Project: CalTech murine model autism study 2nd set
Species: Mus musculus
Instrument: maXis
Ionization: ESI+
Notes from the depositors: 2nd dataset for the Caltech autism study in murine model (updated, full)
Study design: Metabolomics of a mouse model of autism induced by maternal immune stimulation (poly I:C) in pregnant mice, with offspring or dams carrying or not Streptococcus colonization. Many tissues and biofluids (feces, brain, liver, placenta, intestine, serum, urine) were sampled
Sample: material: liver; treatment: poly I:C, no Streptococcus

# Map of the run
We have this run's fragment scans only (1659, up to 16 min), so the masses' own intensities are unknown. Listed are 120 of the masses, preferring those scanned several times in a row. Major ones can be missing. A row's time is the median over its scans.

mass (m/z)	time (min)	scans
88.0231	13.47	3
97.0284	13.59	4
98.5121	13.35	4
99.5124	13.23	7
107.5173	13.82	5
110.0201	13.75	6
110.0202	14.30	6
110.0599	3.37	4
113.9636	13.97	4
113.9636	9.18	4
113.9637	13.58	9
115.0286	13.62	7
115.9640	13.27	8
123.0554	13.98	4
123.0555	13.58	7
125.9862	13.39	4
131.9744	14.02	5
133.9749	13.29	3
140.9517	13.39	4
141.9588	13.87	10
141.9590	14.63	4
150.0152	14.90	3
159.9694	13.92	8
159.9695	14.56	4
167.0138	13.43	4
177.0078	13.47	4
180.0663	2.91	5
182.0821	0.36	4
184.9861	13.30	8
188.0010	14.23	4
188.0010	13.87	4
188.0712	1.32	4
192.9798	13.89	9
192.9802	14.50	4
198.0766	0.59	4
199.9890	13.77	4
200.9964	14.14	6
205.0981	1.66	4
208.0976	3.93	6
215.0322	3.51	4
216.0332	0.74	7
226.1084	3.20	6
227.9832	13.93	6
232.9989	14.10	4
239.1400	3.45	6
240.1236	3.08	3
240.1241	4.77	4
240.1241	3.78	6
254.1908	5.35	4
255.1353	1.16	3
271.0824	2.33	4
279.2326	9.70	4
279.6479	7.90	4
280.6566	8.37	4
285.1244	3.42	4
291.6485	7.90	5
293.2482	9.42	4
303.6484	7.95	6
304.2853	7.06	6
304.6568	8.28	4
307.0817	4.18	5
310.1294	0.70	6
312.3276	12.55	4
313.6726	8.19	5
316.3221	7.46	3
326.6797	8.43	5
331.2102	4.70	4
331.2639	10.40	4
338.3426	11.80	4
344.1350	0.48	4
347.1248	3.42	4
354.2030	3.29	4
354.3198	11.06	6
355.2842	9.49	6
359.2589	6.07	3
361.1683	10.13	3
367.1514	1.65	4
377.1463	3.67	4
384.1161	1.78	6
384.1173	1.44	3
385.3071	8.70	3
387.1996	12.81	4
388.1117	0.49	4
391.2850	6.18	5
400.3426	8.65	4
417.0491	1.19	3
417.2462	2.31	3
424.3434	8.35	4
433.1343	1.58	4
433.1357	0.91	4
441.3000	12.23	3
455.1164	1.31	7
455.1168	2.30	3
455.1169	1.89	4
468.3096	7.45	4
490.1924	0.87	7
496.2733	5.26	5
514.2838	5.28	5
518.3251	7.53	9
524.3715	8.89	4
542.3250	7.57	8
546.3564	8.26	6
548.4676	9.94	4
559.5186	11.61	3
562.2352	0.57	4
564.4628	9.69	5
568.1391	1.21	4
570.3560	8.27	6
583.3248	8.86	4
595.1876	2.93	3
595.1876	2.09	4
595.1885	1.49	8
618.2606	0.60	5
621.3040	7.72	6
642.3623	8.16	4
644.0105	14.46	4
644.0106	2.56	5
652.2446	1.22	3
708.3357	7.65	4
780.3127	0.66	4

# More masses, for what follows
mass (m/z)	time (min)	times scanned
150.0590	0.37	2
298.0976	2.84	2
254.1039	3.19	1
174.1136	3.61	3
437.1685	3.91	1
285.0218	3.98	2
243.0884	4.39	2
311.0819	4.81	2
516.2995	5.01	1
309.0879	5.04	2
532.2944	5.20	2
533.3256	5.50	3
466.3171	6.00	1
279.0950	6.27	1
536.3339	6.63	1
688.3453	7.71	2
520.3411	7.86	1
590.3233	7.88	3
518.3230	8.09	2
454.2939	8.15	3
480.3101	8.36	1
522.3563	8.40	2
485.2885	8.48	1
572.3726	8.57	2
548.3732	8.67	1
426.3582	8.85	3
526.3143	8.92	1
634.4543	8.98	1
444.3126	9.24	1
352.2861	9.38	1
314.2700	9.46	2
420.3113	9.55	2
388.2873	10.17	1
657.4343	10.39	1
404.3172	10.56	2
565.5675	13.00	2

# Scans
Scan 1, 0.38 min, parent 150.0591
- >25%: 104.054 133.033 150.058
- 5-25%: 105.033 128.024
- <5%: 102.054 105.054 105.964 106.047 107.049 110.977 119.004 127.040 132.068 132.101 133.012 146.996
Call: Likely Methionine, CSCCC(N)C(=O)O (C5H11NO2S, [M+H]+). (p = 0.80). Class: Carboxylic acids and derivatives. This scan alone may not settle the call.
Structure candidates for C5H11NO2S [M+H]+, most likely first:
  80% Methionine, CSCCC(N)C(=O)O
  20% other
Annotated peaks:
  150.058 precursor
  133.033 C5H9O2S+ (loss of NH3)
  104.054 C4H10NS+ (loss of CH2O2)
  102.054 C4H8NO2+ (loss of CH4S)

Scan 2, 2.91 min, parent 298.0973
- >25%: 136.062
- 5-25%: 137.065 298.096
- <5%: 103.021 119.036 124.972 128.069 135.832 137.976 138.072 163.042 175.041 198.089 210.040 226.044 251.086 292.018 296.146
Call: Likely 5'-methylthioadenosine, CSCC1OC(n2cnc3c(N)ncnc32)C(O)C1O (C11H15N5O3S, [M+H]+). (p = 0.79). Class: 5'-deoxyribonucleosides.
Structure candidates for C11H15N5O3S [M+H]+, most likely first:
  79% 5'-methylthioadenosine, CSCC1OC(n2cnc3c(N)ncnc32)C(O)C1O
  21% other
Annotated peaks:
  298.096 precursor
  136.062 C5H6N5+ protonated adenine

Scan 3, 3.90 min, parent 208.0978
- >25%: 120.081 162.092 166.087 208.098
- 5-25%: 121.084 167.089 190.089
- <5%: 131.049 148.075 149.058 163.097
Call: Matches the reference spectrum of N-acetylphenylalanine. Formula C11H13NO3, ion [M+H]+, structure O=C(O)C(Cc1ccccc1)NC(C)=O. Compound class: Carboxylic acids and derivatives.
Annotated peaks:
  208.098 precursor
  166.087 C9H12NO2+ (loss of C2H2O)
  162.092 C10H12NO+ (loss of CH2O2)
  131.049 C9H7O+ (loss of C2H7NO2)
  120.081 C8H10N+ phenylalanine immonium

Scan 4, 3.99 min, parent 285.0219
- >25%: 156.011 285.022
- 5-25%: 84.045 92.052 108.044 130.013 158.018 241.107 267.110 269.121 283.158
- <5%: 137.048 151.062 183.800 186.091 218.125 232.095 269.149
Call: Tentatively Sulfachloropyridazine, Nc1ccc(S(=O)(=O)Nc2ccc(Cl)nn2)cc1 (C10H9ClN4O2S, [M+H]+). (p = 0.58). Class: Benzene and substituted derivatives.
Structure candidates for C10H9ClN4O2S [M+H]+, most likely first:
  58% Sulfachloropyridazine, Nc1ccc(S(=O)(=O)Nc2ccc(Cl)nn2)cc1
  35% Sulfaclozine, Nc1ccc(S(=O)(=O)Nc2cncc(Cl)n2)cc1
  4% sulfachlorpyrazine, Nc1ccc(S(=O)(=O)Nc2cnc(Cl)cn2)cc1
  3% other
Annotated peaks:
  285.022 precursor
  156.011 C6H6NO2S+ (loss of C4H4ClN3)
  151.062 C6H7N4O+ (loss of C4H3ClOS)
  108.044 C6H6NO+ (loss of C4H4ClN3OS)
  84.045 C4H6NO+

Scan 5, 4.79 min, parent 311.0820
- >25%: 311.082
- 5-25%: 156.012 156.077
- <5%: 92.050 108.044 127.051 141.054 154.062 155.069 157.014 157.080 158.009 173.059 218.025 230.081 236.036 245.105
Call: Sulfadimethoxine, C12H14N4O4S, [M+H]+, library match (level 2). SMILES COc1cc(NS(=O)(=O)c2ccc(N)cc2)nc(OC)n1 Alternative with the same formula: Sulfadoxine (COc1ncnc(NS(=O)(=O)c2ccc(N)cc2)c1OC). (Benzenoids > Benzene and substituted derivatives).
Annotated peaks:
  311.082 precursor
  245.105 C12H13N4O2+ (loss of H2O2S)
  218.025 C6H8N3O4S+ (loss of C6H7N)
  156.077 C6H10N3O2+ (loss of C6H5NO2S)
  156.012 C6H6NO2S+ (loss of C6H9N3O2)
  154.062 C6H8N3O2+ (loss of C6H7NO2S)
  127.051 C5H7N2O2+ (loss of C7H8N2O2S)
  108.044 C6H6NO+
  92.050 C6H6N+

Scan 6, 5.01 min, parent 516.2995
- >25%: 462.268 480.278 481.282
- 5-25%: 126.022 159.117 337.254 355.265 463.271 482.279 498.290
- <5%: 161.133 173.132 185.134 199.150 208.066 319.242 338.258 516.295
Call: Level 2: taurohyocholic acid | C26H45NO7S | [M+H]+ | CC(CCC(=O)NCCS(=O)(=O)O)C1CCC2C3C(O)C(O)C4CC(O)CCC4(C)C3CCC12C. Compound class: Lipids and lipid-like molecules > Steroids and steroid derivatives.
Annotated peaks:
  516.295 precursor
  498.290 C26H44NO6S+ (loss of H2O)
  480.278 C26H42NO5S+ (loss of 2 H2O)
  462.268 C26H40NO4S+ (loss of 3 H2O)
  337.254 C24H33O+
  319.242 C24H31+
  126.022 C2H8NO3S+

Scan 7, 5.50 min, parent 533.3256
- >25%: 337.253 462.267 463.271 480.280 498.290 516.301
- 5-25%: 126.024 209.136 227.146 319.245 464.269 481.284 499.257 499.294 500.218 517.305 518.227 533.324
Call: Tentative: Taurocholic acid (C26H45NO7S, [M+NH4]+), CC(CCC(=O)NCCS(=O)(=O)O)C1CCC2C3C(O)CC4CC(O)CCC4(C)C3CC(O)C12C, or a close isomer. Compound class: Lipids and lipid-like molecules > Steroids and steroid derivatives.
Annotated peaks:
  533.324 precursor
  516.301 C26H46NO7S+ (loss of NH3)
  498.290 C26H44NO6S+ (loss of H2O + NH3)
  480.280 C26H42NO5S+ (loss of 2 H2O + NH3)
  462.267 C26H40NO4S+
  227.146 C13H23OS+
  209.136 C13H21S+

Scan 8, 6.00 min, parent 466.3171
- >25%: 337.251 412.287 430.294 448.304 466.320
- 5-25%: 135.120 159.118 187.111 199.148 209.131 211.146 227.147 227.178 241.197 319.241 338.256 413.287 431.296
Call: [M+H]+ of glycocholic acid (C26H43NO6); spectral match. CC(CCC(=O)NCC(=O)O)C1CCC2C3C(O)CC4CC(O)CCC4(C)C3CC(O)C12C. Belongs to Steroids and steroid derivatives.
Annotated peaks:
  466.320 precursor
  448.304 C26H42NO5+ (loss of H2O)
  430.294 C26H40NO4+ (loss of 2 H2O)
  412.287 C26H38NO3+ (loss of 3 H2O)
  337.251 C24H33O+
  319.241 C24H31+
  241.197 C18H25+
  227.178 C17H23+
  199.148 C15H19+
  159.118 C12H15+

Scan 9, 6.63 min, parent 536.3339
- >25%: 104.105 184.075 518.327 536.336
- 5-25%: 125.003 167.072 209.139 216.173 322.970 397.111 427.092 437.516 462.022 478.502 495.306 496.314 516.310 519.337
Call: Probably PC 18:1, C26H50NO8P, as [M+H]+. This scan alone may not settle the call. (p = 0.77).
Annotated peaks:
  536.336 precursor
  518.327 C26H49NO7P+ (loss of H2O)
  495.306 C24H48O8P+ (loss of C2H3N)
  209.139 C9H21O5+
  167.072 C9H11O3+

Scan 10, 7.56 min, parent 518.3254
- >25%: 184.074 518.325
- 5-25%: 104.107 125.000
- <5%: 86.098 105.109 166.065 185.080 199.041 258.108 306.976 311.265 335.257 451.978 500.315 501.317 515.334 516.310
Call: lysophosphatidylcholine; LPC 18:3; C26H48NO7P; [M+H]+.
Annotated peaks:
  518.325 precursor
  500.315 C26H47NO6P+ (loss of H2O)
  184.074 C5H15NO4P+
  125.000 C2H6O4P+
  104.107 C5H14NO+

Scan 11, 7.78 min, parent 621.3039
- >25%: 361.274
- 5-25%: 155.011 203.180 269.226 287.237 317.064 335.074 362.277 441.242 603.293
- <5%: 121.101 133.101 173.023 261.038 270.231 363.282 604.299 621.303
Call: Probably LPI 20:4, C29H49O12P, as [M+H]+. (p = 0.88).
Annotated peaks:
  621.303 precursor
  603.293 C29H48O11P+ (loss of H2O)
  441.242 C23H38O6P+ (loss of C6H12O6)
  361.274 C23H37O3+
  335.074 C9H20O11P+
  287.237 C20H31O+
  269.226 C20H29+
  203.180 C15H23+
  155.011 C3H8O5P+

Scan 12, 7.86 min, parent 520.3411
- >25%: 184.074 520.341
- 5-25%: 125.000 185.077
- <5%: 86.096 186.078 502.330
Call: Probably LPC 18:2, C26H50NO7P, as [M+H]+. (p = 0.84).
Annotated peaks:
  520.341 precursor
  184.074 C5H15NO4P+
  125.000 C2H6O4P+

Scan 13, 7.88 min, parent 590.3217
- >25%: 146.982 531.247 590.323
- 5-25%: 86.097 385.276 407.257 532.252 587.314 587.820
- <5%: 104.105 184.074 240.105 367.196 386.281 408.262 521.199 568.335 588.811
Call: A weak lead: LPC 22:6, C30H50NO7P, [M+Na]+. (p = 0.65).
Annotated peaks:
  590.323 precursor
  531.247 C27H41NaO7P+ (loss of C3H9N)
  385.276 C25H37O3+
  146.982 C2H5NaO4P+
  86.097 C5H12N+

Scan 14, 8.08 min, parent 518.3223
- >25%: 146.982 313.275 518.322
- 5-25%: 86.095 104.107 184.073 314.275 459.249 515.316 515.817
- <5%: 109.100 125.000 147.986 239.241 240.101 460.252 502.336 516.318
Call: [M+Na]+ of LPC 16:0, C24H50NO7P. (p = 0.93).
Annotated peaks:
  518.322 precursor
  459.249 C21H41NaO7P+ (loss of C3H9N)
  313.275 C19H37O3+
  146.982 C2H5NaO4P+
  104.107 C5H14NO+
  86.095 C5H12N+

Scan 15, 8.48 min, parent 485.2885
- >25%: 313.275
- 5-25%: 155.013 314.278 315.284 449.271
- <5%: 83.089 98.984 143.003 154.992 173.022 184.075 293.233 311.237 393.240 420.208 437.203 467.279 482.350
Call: C22H45O9P, [M+H]+: LPG 16:0 or an isomer (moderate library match). Branching and the place of the chain on the backbone are not determined. Class: lysophosphatidylglycerol.
Annotated peaks:
  449.271 C22H42O7P+ (loss of 2 H2O)
  313.275 C19H37O3+ (loss of C3H9O6P)
  173.022 C3H10O6P+

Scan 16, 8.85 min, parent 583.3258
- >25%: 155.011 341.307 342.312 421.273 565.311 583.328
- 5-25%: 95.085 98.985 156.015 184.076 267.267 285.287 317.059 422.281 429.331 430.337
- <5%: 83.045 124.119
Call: Probably LPI 18:0, C27H53O12P, as [M+H-H2O]+. (p = 0.80).
Annotated peaks:
  583.328 precursor
  565.311 C27H50O10P+ (loss of H2O)
  421.273 C21H42O6P+ (loss of C6H10O5)
  341.307 C21H41O3+
  155.011 C3H8O5P+
  98.985 H4O4P+
  95.085 C7H11+

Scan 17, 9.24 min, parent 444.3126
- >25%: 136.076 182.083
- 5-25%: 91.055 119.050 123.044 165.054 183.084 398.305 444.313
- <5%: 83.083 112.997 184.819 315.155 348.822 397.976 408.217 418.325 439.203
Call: A weak lead: FA 18:2 amide of tyrosine, C27H41NO4, [M+H]+. (p = 0.56).
Annotated peaks:
  444.313 precursor
  398.305 C26H40NO2+ (loss of CH2O2)
  182.083 C9H12NO3+
  165.054 C9H9O3+
  136.076 C8H10NO+
  123.044 C7H7O2+
  119.050 C8H7O+
  91.055 C7H7+

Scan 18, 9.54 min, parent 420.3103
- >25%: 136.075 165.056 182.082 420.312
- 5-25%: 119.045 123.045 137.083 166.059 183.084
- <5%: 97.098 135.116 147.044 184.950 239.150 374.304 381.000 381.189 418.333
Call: Level 3: C25H41NO4 | [M+H]+ | Tyr-C16:0 or isomer | CCCCCCCCCCCCCCCC(=O)NC(Cc1ccc(O)cc1)C(=O)O The spectrum does not place double bonds or branches. Compound class: Organic acids and derivatives / Carboxylic acids and derivatives.
Annotated peaks:
  420.312 precursor
  182.082 C9H12NO3+
  165.056 C9H9O3+
  147.044 C9H7O2+
  136.075 C8H10NO+
  135.116 C10H15+
  123.045 C7H7O2+

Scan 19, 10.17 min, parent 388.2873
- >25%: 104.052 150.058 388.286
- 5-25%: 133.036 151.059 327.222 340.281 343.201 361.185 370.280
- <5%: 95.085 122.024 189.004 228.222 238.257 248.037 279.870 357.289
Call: [M+H]+ of C21H41NO3S; probably Met-C16:0, CCCCCCCCCCCCCCCC(=O)NC(CCSC)C(=O)O or a near isomer. (p = 0.79). Class: Carboxylic acids and derivatives.
Annotated peaks:
  388.286 precursor
  370.280 C21H40NO2S+ (loss of H2O)
  151.059 C9H11S+
  150.058 C5H12NO2S+
  104.052 C4H10NS+

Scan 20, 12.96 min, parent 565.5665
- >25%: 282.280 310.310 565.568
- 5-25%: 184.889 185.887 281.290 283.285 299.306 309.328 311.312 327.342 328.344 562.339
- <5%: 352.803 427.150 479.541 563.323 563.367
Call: [M+H]+ of C36H72N2O2; probably N-[2-(hexadecanoylamino)ethyl]octadecanamide, CCCCCCCCCCCCCCCCCC(=O)NCCNC(=O)CCCCCCCCCCCCCCC or a near isomer. (p = 0.74). Class: Fatty Acyls. This scan alone may not settle the call.
Annotated peaks:
  565.568 precursor
  310.310 C20H40NO+
  309.328 C20H41N2+
  299.306 C18H39N2O+
  282.280 C18H36NO+

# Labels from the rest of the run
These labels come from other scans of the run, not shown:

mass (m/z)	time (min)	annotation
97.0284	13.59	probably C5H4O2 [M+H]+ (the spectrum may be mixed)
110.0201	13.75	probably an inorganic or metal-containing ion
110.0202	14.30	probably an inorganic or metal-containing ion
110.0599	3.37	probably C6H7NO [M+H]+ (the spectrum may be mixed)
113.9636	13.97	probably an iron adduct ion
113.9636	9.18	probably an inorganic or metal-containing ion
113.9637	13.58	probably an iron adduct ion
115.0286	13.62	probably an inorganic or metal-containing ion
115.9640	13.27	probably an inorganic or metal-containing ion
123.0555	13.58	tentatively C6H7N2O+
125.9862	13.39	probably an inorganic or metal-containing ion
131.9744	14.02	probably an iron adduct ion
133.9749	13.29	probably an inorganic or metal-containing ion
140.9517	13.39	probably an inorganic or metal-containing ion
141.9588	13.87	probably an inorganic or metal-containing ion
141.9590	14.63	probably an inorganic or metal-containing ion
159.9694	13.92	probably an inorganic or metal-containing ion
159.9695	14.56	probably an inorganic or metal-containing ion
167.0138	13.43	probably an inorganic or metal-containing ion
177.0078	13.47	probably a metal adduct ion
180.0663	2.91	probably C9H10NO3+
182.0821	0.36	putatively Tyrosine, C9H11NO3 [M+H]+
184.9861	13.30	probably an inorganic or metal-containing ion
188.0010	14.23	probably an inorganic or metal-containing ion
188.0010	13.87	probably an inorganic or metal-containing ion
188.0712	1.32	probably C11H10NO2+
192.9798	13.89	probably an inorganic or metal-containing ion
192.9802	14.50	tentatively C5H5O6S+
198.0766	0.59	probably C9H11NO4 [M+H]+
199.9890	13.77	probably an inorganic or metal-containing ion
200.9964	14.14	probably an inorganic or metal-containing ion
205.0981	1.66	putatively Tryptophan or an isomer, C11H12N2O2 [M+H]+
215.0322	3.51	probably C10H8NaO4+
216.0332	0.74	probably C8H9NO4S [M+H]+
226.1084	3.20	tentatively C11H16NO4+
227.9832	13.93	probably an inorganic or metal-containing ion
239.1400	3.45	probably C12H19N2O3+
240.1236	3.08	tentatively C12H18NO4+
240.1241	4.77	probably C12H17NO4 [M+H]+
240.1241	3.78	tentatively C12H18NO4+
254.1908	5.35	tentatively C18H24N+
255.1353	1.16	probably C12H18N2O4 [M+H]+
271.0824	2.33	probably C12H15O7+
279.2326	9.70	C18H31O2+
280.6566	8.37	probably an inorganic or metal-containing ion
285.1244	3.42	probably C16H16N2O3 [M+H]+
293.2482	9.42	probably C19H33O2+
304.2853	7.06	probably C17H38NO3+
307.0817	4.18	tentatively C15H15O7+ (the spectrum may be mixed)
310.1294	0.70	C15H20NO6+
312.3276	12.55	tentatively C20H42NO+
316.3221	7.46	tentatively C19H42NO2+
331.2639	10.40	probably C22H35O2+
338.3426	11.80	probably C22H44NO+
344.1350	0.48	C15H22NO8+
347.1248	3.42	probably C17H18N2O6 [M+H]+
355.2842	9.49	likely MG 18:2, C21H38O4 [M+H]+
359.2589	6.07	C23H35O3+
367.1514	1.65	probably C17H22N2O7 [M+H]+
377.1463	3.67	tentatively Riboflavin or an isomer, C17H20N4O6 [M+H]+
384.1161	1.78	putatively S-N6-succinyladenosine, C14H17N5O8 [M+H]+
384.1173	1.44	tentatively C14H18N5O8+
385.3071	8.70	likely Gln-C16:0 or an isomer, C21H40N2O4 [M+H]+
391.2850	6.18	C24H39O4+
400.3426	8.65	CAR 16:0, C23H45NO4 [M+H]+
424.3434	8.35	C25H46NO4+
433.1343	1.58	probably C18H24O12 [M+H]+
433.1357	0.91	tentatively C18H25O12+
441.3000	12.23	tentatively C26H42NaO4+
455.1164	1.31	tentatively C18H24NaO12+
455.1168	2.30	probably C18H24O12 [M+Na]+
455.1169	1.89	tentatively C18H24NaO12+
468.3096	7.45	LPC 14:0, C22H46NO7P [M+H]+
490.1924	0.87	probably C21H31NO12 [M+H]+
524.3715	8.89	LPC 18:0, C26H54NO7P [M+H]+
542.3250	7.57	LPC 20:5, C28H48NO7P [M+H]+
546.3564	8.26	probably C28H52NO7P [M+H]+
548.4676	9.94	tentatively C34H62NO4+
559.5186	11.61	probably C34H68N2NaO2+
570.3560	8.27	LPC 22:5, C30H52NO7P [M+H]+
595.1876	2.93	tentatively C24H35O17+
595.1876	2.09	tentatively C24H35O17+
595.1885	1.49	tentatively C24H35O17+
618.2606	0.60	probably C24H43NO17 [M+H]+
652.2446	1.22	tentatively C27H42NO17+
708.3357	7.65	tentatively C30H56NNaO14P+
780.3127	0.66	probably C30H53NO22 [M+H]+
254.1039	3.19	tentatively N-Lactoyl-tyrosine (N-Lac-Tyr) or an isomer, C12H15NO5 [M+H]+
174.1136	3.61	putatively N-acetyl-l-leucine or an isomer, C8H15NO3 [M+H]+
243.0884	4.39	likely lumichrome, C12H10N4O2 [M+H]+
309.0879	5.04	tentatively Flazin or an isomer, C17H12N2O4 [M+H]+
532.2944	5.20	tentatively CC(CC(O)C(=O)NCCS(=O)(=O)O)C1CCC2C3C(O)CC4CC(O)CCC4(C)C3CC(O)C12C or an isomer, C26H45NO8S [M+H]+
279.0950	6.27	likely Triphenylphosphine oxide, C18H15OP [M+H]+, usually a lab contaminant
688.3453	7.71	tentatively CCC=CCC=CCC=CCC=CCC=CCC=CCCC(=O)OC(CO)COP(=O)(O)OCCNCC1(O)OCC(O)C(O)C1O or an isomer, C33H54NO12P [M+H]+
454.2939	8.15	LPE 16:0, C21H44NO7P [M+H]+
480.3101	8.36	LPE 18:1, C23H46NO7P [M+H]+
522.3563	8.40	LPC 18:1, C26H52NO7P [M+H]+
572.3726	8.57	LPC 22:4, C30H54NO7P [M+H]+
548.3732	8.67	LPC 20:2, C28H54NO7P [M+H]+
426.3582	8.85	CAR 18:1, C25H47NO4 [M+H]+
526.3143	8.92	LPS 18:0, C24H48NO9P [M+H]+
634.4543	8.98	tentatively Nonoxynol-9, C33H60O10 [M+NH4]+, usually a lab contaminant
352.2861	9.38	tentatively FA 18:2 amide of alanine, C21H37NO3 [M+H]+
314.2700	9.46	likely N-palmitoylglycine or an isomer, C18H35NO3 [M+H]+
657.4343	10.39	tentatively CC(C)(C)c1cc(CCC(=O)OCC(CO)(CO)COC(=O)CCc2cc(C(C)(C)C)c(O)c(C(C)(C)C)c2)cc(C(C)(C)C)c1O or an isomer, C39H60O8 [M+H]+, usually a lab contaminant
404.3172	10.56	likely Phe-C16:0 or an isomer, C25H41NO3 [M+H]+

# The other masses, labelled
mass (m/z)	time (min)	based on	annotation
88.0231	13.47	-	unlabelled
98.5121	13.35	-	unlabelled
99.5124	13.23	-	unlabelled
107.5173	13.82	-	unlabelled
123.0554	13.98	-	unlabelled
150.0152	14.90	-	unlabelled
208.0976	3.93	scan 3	putatively N-acetylphenylalanine, C11H13NO3 [M+H]+
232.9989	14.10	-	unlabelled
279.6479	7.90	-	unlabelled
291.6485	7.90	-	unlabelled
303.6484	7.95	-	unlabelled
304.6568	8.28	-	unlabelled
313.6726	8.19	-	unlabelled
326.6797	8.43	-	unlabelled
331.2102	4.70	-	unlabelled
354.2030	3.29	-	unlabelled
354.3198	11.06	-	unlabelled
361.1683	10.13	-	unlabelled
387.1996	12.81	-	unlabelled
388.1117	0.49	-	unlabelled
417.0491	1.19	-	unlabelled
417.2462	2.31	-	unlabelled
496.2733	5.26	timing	probably [M+H-2H2O]+ of the molecule that gives 532.2944 (C26H45NO8S)
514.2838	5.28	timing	probably [M+H-H2O]+ of the molecule that gives 532.2944 (C26H45NO8S)
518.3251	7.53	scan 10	LPC 18:3, C26H48NO7P [M+H]+
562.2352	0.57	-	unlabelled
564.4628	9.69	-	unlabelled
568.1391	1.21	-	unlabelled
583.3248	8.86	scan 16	likely LPI 18:0, C27H53O12P [M+H-H2O]+
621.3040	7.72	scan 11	likely LPI 20:4, C29H49O12P [M+H]+
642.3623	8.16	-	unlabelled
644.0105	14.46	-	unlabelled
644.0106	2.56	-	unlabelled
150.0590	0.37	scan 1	likely Methionine, C5H11NO2S [M+H]+
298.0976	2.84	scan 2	likely 5'-methylthioadenosine, C11H15N5O3S [M+H]+
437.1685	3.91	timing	probably [2M+Na]+ of the molecule that gives 208.0976 (putatively N-acetylphenylalanine)
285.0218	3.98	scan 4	tentatively Sulfachloropyridazine, C10H9ClN4O2S [M+H]+, often an added standard
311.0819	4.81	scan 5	putatively Sulfadimethoxine or an isomer, C12H14N4O4S [M+H]+, often an added standard
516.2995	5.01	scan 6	putatively taurohyocholic acid, C26H45NO7S [M+H]+
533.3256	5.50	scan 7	tentatively Taurocholic acid or an isomer, C26H45NO7S [M+NH4]+
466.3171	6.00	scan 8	putatively glycocholic acid, C26H43NO6 [M+H]+
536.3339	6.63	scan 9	likely PC 18:1, C26H50NO8P [M+H]+
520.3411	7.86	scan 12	likely LPC 18:2, C26H50NO7P [M+H]+
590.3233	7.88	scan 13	tentatively LPC 22:6, C30H50NO7P [M+Na]+
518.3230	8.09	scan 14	LPC 16:0, C24H50NO7P [M+Na]+
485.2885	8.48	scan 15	tentatively LPG 16:0 or an isomer, C22H45O9P [M+H]+
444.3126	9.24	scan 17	tentatively FA 18:2 amide of tyrosine, C27H41NO4 [M+H]+
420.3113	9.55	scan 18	tentatively Tyr-C16:0 or an isomer, C25H41NO4 [M+H]+
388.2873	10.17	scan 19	likely Met-C16:0 or an isomer, C21H41NO3S [M+H]+
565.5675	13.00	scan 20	likely N-[2-(hexadecanoylamino)ethyl]octadecanamide or an isomer, C36H72N2O2 [M+H]+, usually a lab contaminant

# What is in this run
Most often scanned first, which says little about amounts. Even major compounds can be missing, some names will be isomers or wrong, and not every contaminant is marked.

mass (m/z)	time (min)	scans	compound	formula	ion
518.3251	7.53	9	LPC 18:3	C26H48NO7P	[M+H]+
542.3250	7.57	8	LPC 20:5	C28H48NO7P	[M+H]+
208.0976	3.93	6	putatively N-acetylphenylalanine	C11H13NO3	[M+H]+
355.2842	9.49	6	likely MG 18:2	C21H38O4	[M+H]+
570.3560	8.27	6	LPC 22:5	C30H52NO7P	[M+H]+
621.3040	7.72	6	likely LPI 20:4	C29H49O12P	[M+H]+
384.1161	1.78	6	putatively S-N6-succinyladenosine	C14H17N5O8	[M+H]+
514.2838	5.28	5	tentatively CC(CC(O)C(=O)NCCS(=O)(=O)O)C1CCC2C3C(O)CC4CC(O)CCC4(C)C3CC(O)C12C or an isomer	C26H45NO8S	probably [M+H-H2O]+
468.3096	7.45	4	LPC 14:0	C22H46NO7P	[M+H]+
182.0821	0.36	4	putatively Tyrosine	C9H11NO3	[M+H]+
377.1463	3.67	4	tentatively Riboflavin or an isomer	C17H20N4O6	[M+H]+
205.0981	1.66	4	putatively Tryptophan or an isomer	C11H12N2O2	[M+H]+
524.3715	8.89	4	LPC 18:0	C26H54NO7P	[M+H]+
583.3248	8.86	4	likely LPI 18:0	C27H53O12P	[M+H-H2O]+
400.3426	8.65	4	CAR 16:0	C23H45NO4	[M+H]+
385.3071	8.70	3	likely Gln-C16:0 or an isomer	C21H40N2O4	[M+H]+
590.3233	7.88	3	tentatively LPC 22:6	C30H50NO7P	[M+Na]+
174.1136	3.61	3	putatively N-acetyl-l-leucine or an isomer	C8H15NO3	[M+H]+
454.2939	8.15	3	LPE 16:0	C21H44NO7P	[M+H]+
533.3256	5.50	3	tentatively Taurocholic acid or an isomer	C26H45NO7S	[M+NH4]+
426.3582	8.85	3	CAR 18:1	C25H47NO4	[M+H]+
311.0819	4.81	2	putatively Sulfadimethoxine or an isomer, often an added standard	C12H14N4O4S	[M+H]+
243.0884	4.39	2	likely lumichrome	C12H10N4O2	[M+H]+
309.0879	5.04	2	tentatively Flazin or an isomer	C17H12N2O4	[M+H]+
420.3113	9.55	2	tentatively Tyr-C16:0 or an isomer	C25H41NO4	[M+H]+
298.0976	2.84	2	likely 5'-methylthioadenosine	C11H15N5O3S	[M+H]+
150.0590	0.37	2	likely Methionine	C5H11NO2S	[M+H]+
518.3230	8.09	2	LPC 16:0	C24H50NO7P	[M+Na]+
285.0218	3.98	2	tentatively Sulfachloropyridazine, often an added standard	C10H9ClN4O2S	[M+H]+
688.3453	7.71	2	tentatively CCC=CCC=CCC=CCC=CCC=CCC=CCCC(=O)OC(CO)COP(=O)(O)OCCNCC1(O)OCC(O)C(O)C1O or an isomer	C33H54NO12P	[M+H]+
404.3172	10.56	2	likely Phe-C16:0 or an isomer	C25H41NO3	[M+H]+
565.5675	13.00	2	likely N-[2-(hexadecanoylamino)ethyl]octadecanamide or an isomer, usually a lab contaminant	C36H72N2O2	[M+H]+
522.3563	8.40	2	LPC 18:1	C26H52NO7P	[M+H]+
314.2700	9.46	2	likely N-palmitoylglycine or an isomer	C18H35NO3	[M+H]+
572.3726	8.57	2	LPC 22:4	C30H54NO7P	[M+H]+
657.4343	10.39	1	tentatively CC(C)(C)c1cc(CCC(=O)OCC(CO)(CO)COC(=O)CCc2cc(C(C)(C)C)c(O)c(C(C)(C)C)c2)cc(C(C)(C)C)c1O or an isomer, usually a lab contaminant	C39H60O8	[M+H]+
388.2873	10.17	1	likely Met-C16:0 or an isomer	C21H41NO3S	[M+H]+
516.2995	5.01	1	putatively taurohyocholic acid	C26H45NO7S	[M+H]+
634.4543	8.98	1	tentatively Nonoxynol-9, usually a lab contaminant	C33H60O10	[M+NH4]+
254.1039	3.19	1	tentatively N-Lactoyl-tyrosine (N-Lac-Tyr) or an isomer	C12H15NO5	[M+H]+
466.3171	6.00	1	putatively glycocholic acid	C26H43NO6	[M+H]+
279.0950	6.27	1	likely Triphenylphosphine oxide, usually a lab contaminant	C18H15OP	[M+H]+
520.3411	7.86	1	likely LPC 18:2	C26H50NO7P	[M+H]+
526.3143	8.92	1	LPS 18:0	C24H48NO9P	[M+H]+
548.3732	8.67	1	LPC 20:2	C28H54NO7P	[M+H]+
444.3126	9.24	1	tentatively FA 18:2 amide of tyrosine	C27H41NO4	[M+H]+
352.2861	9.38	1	tentatively FA 18:2 amide of alanine	C21H37NO3	[M+H]+
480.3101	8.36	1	LPE 18:1	C23H46NO7P	[M+H]+
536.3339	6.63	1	likely PC 18:1	C26H50NO8P	[M+H]+
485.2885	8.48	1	tentatively LPG 16:0 or an isomer	C22H45O9P	[M+H]+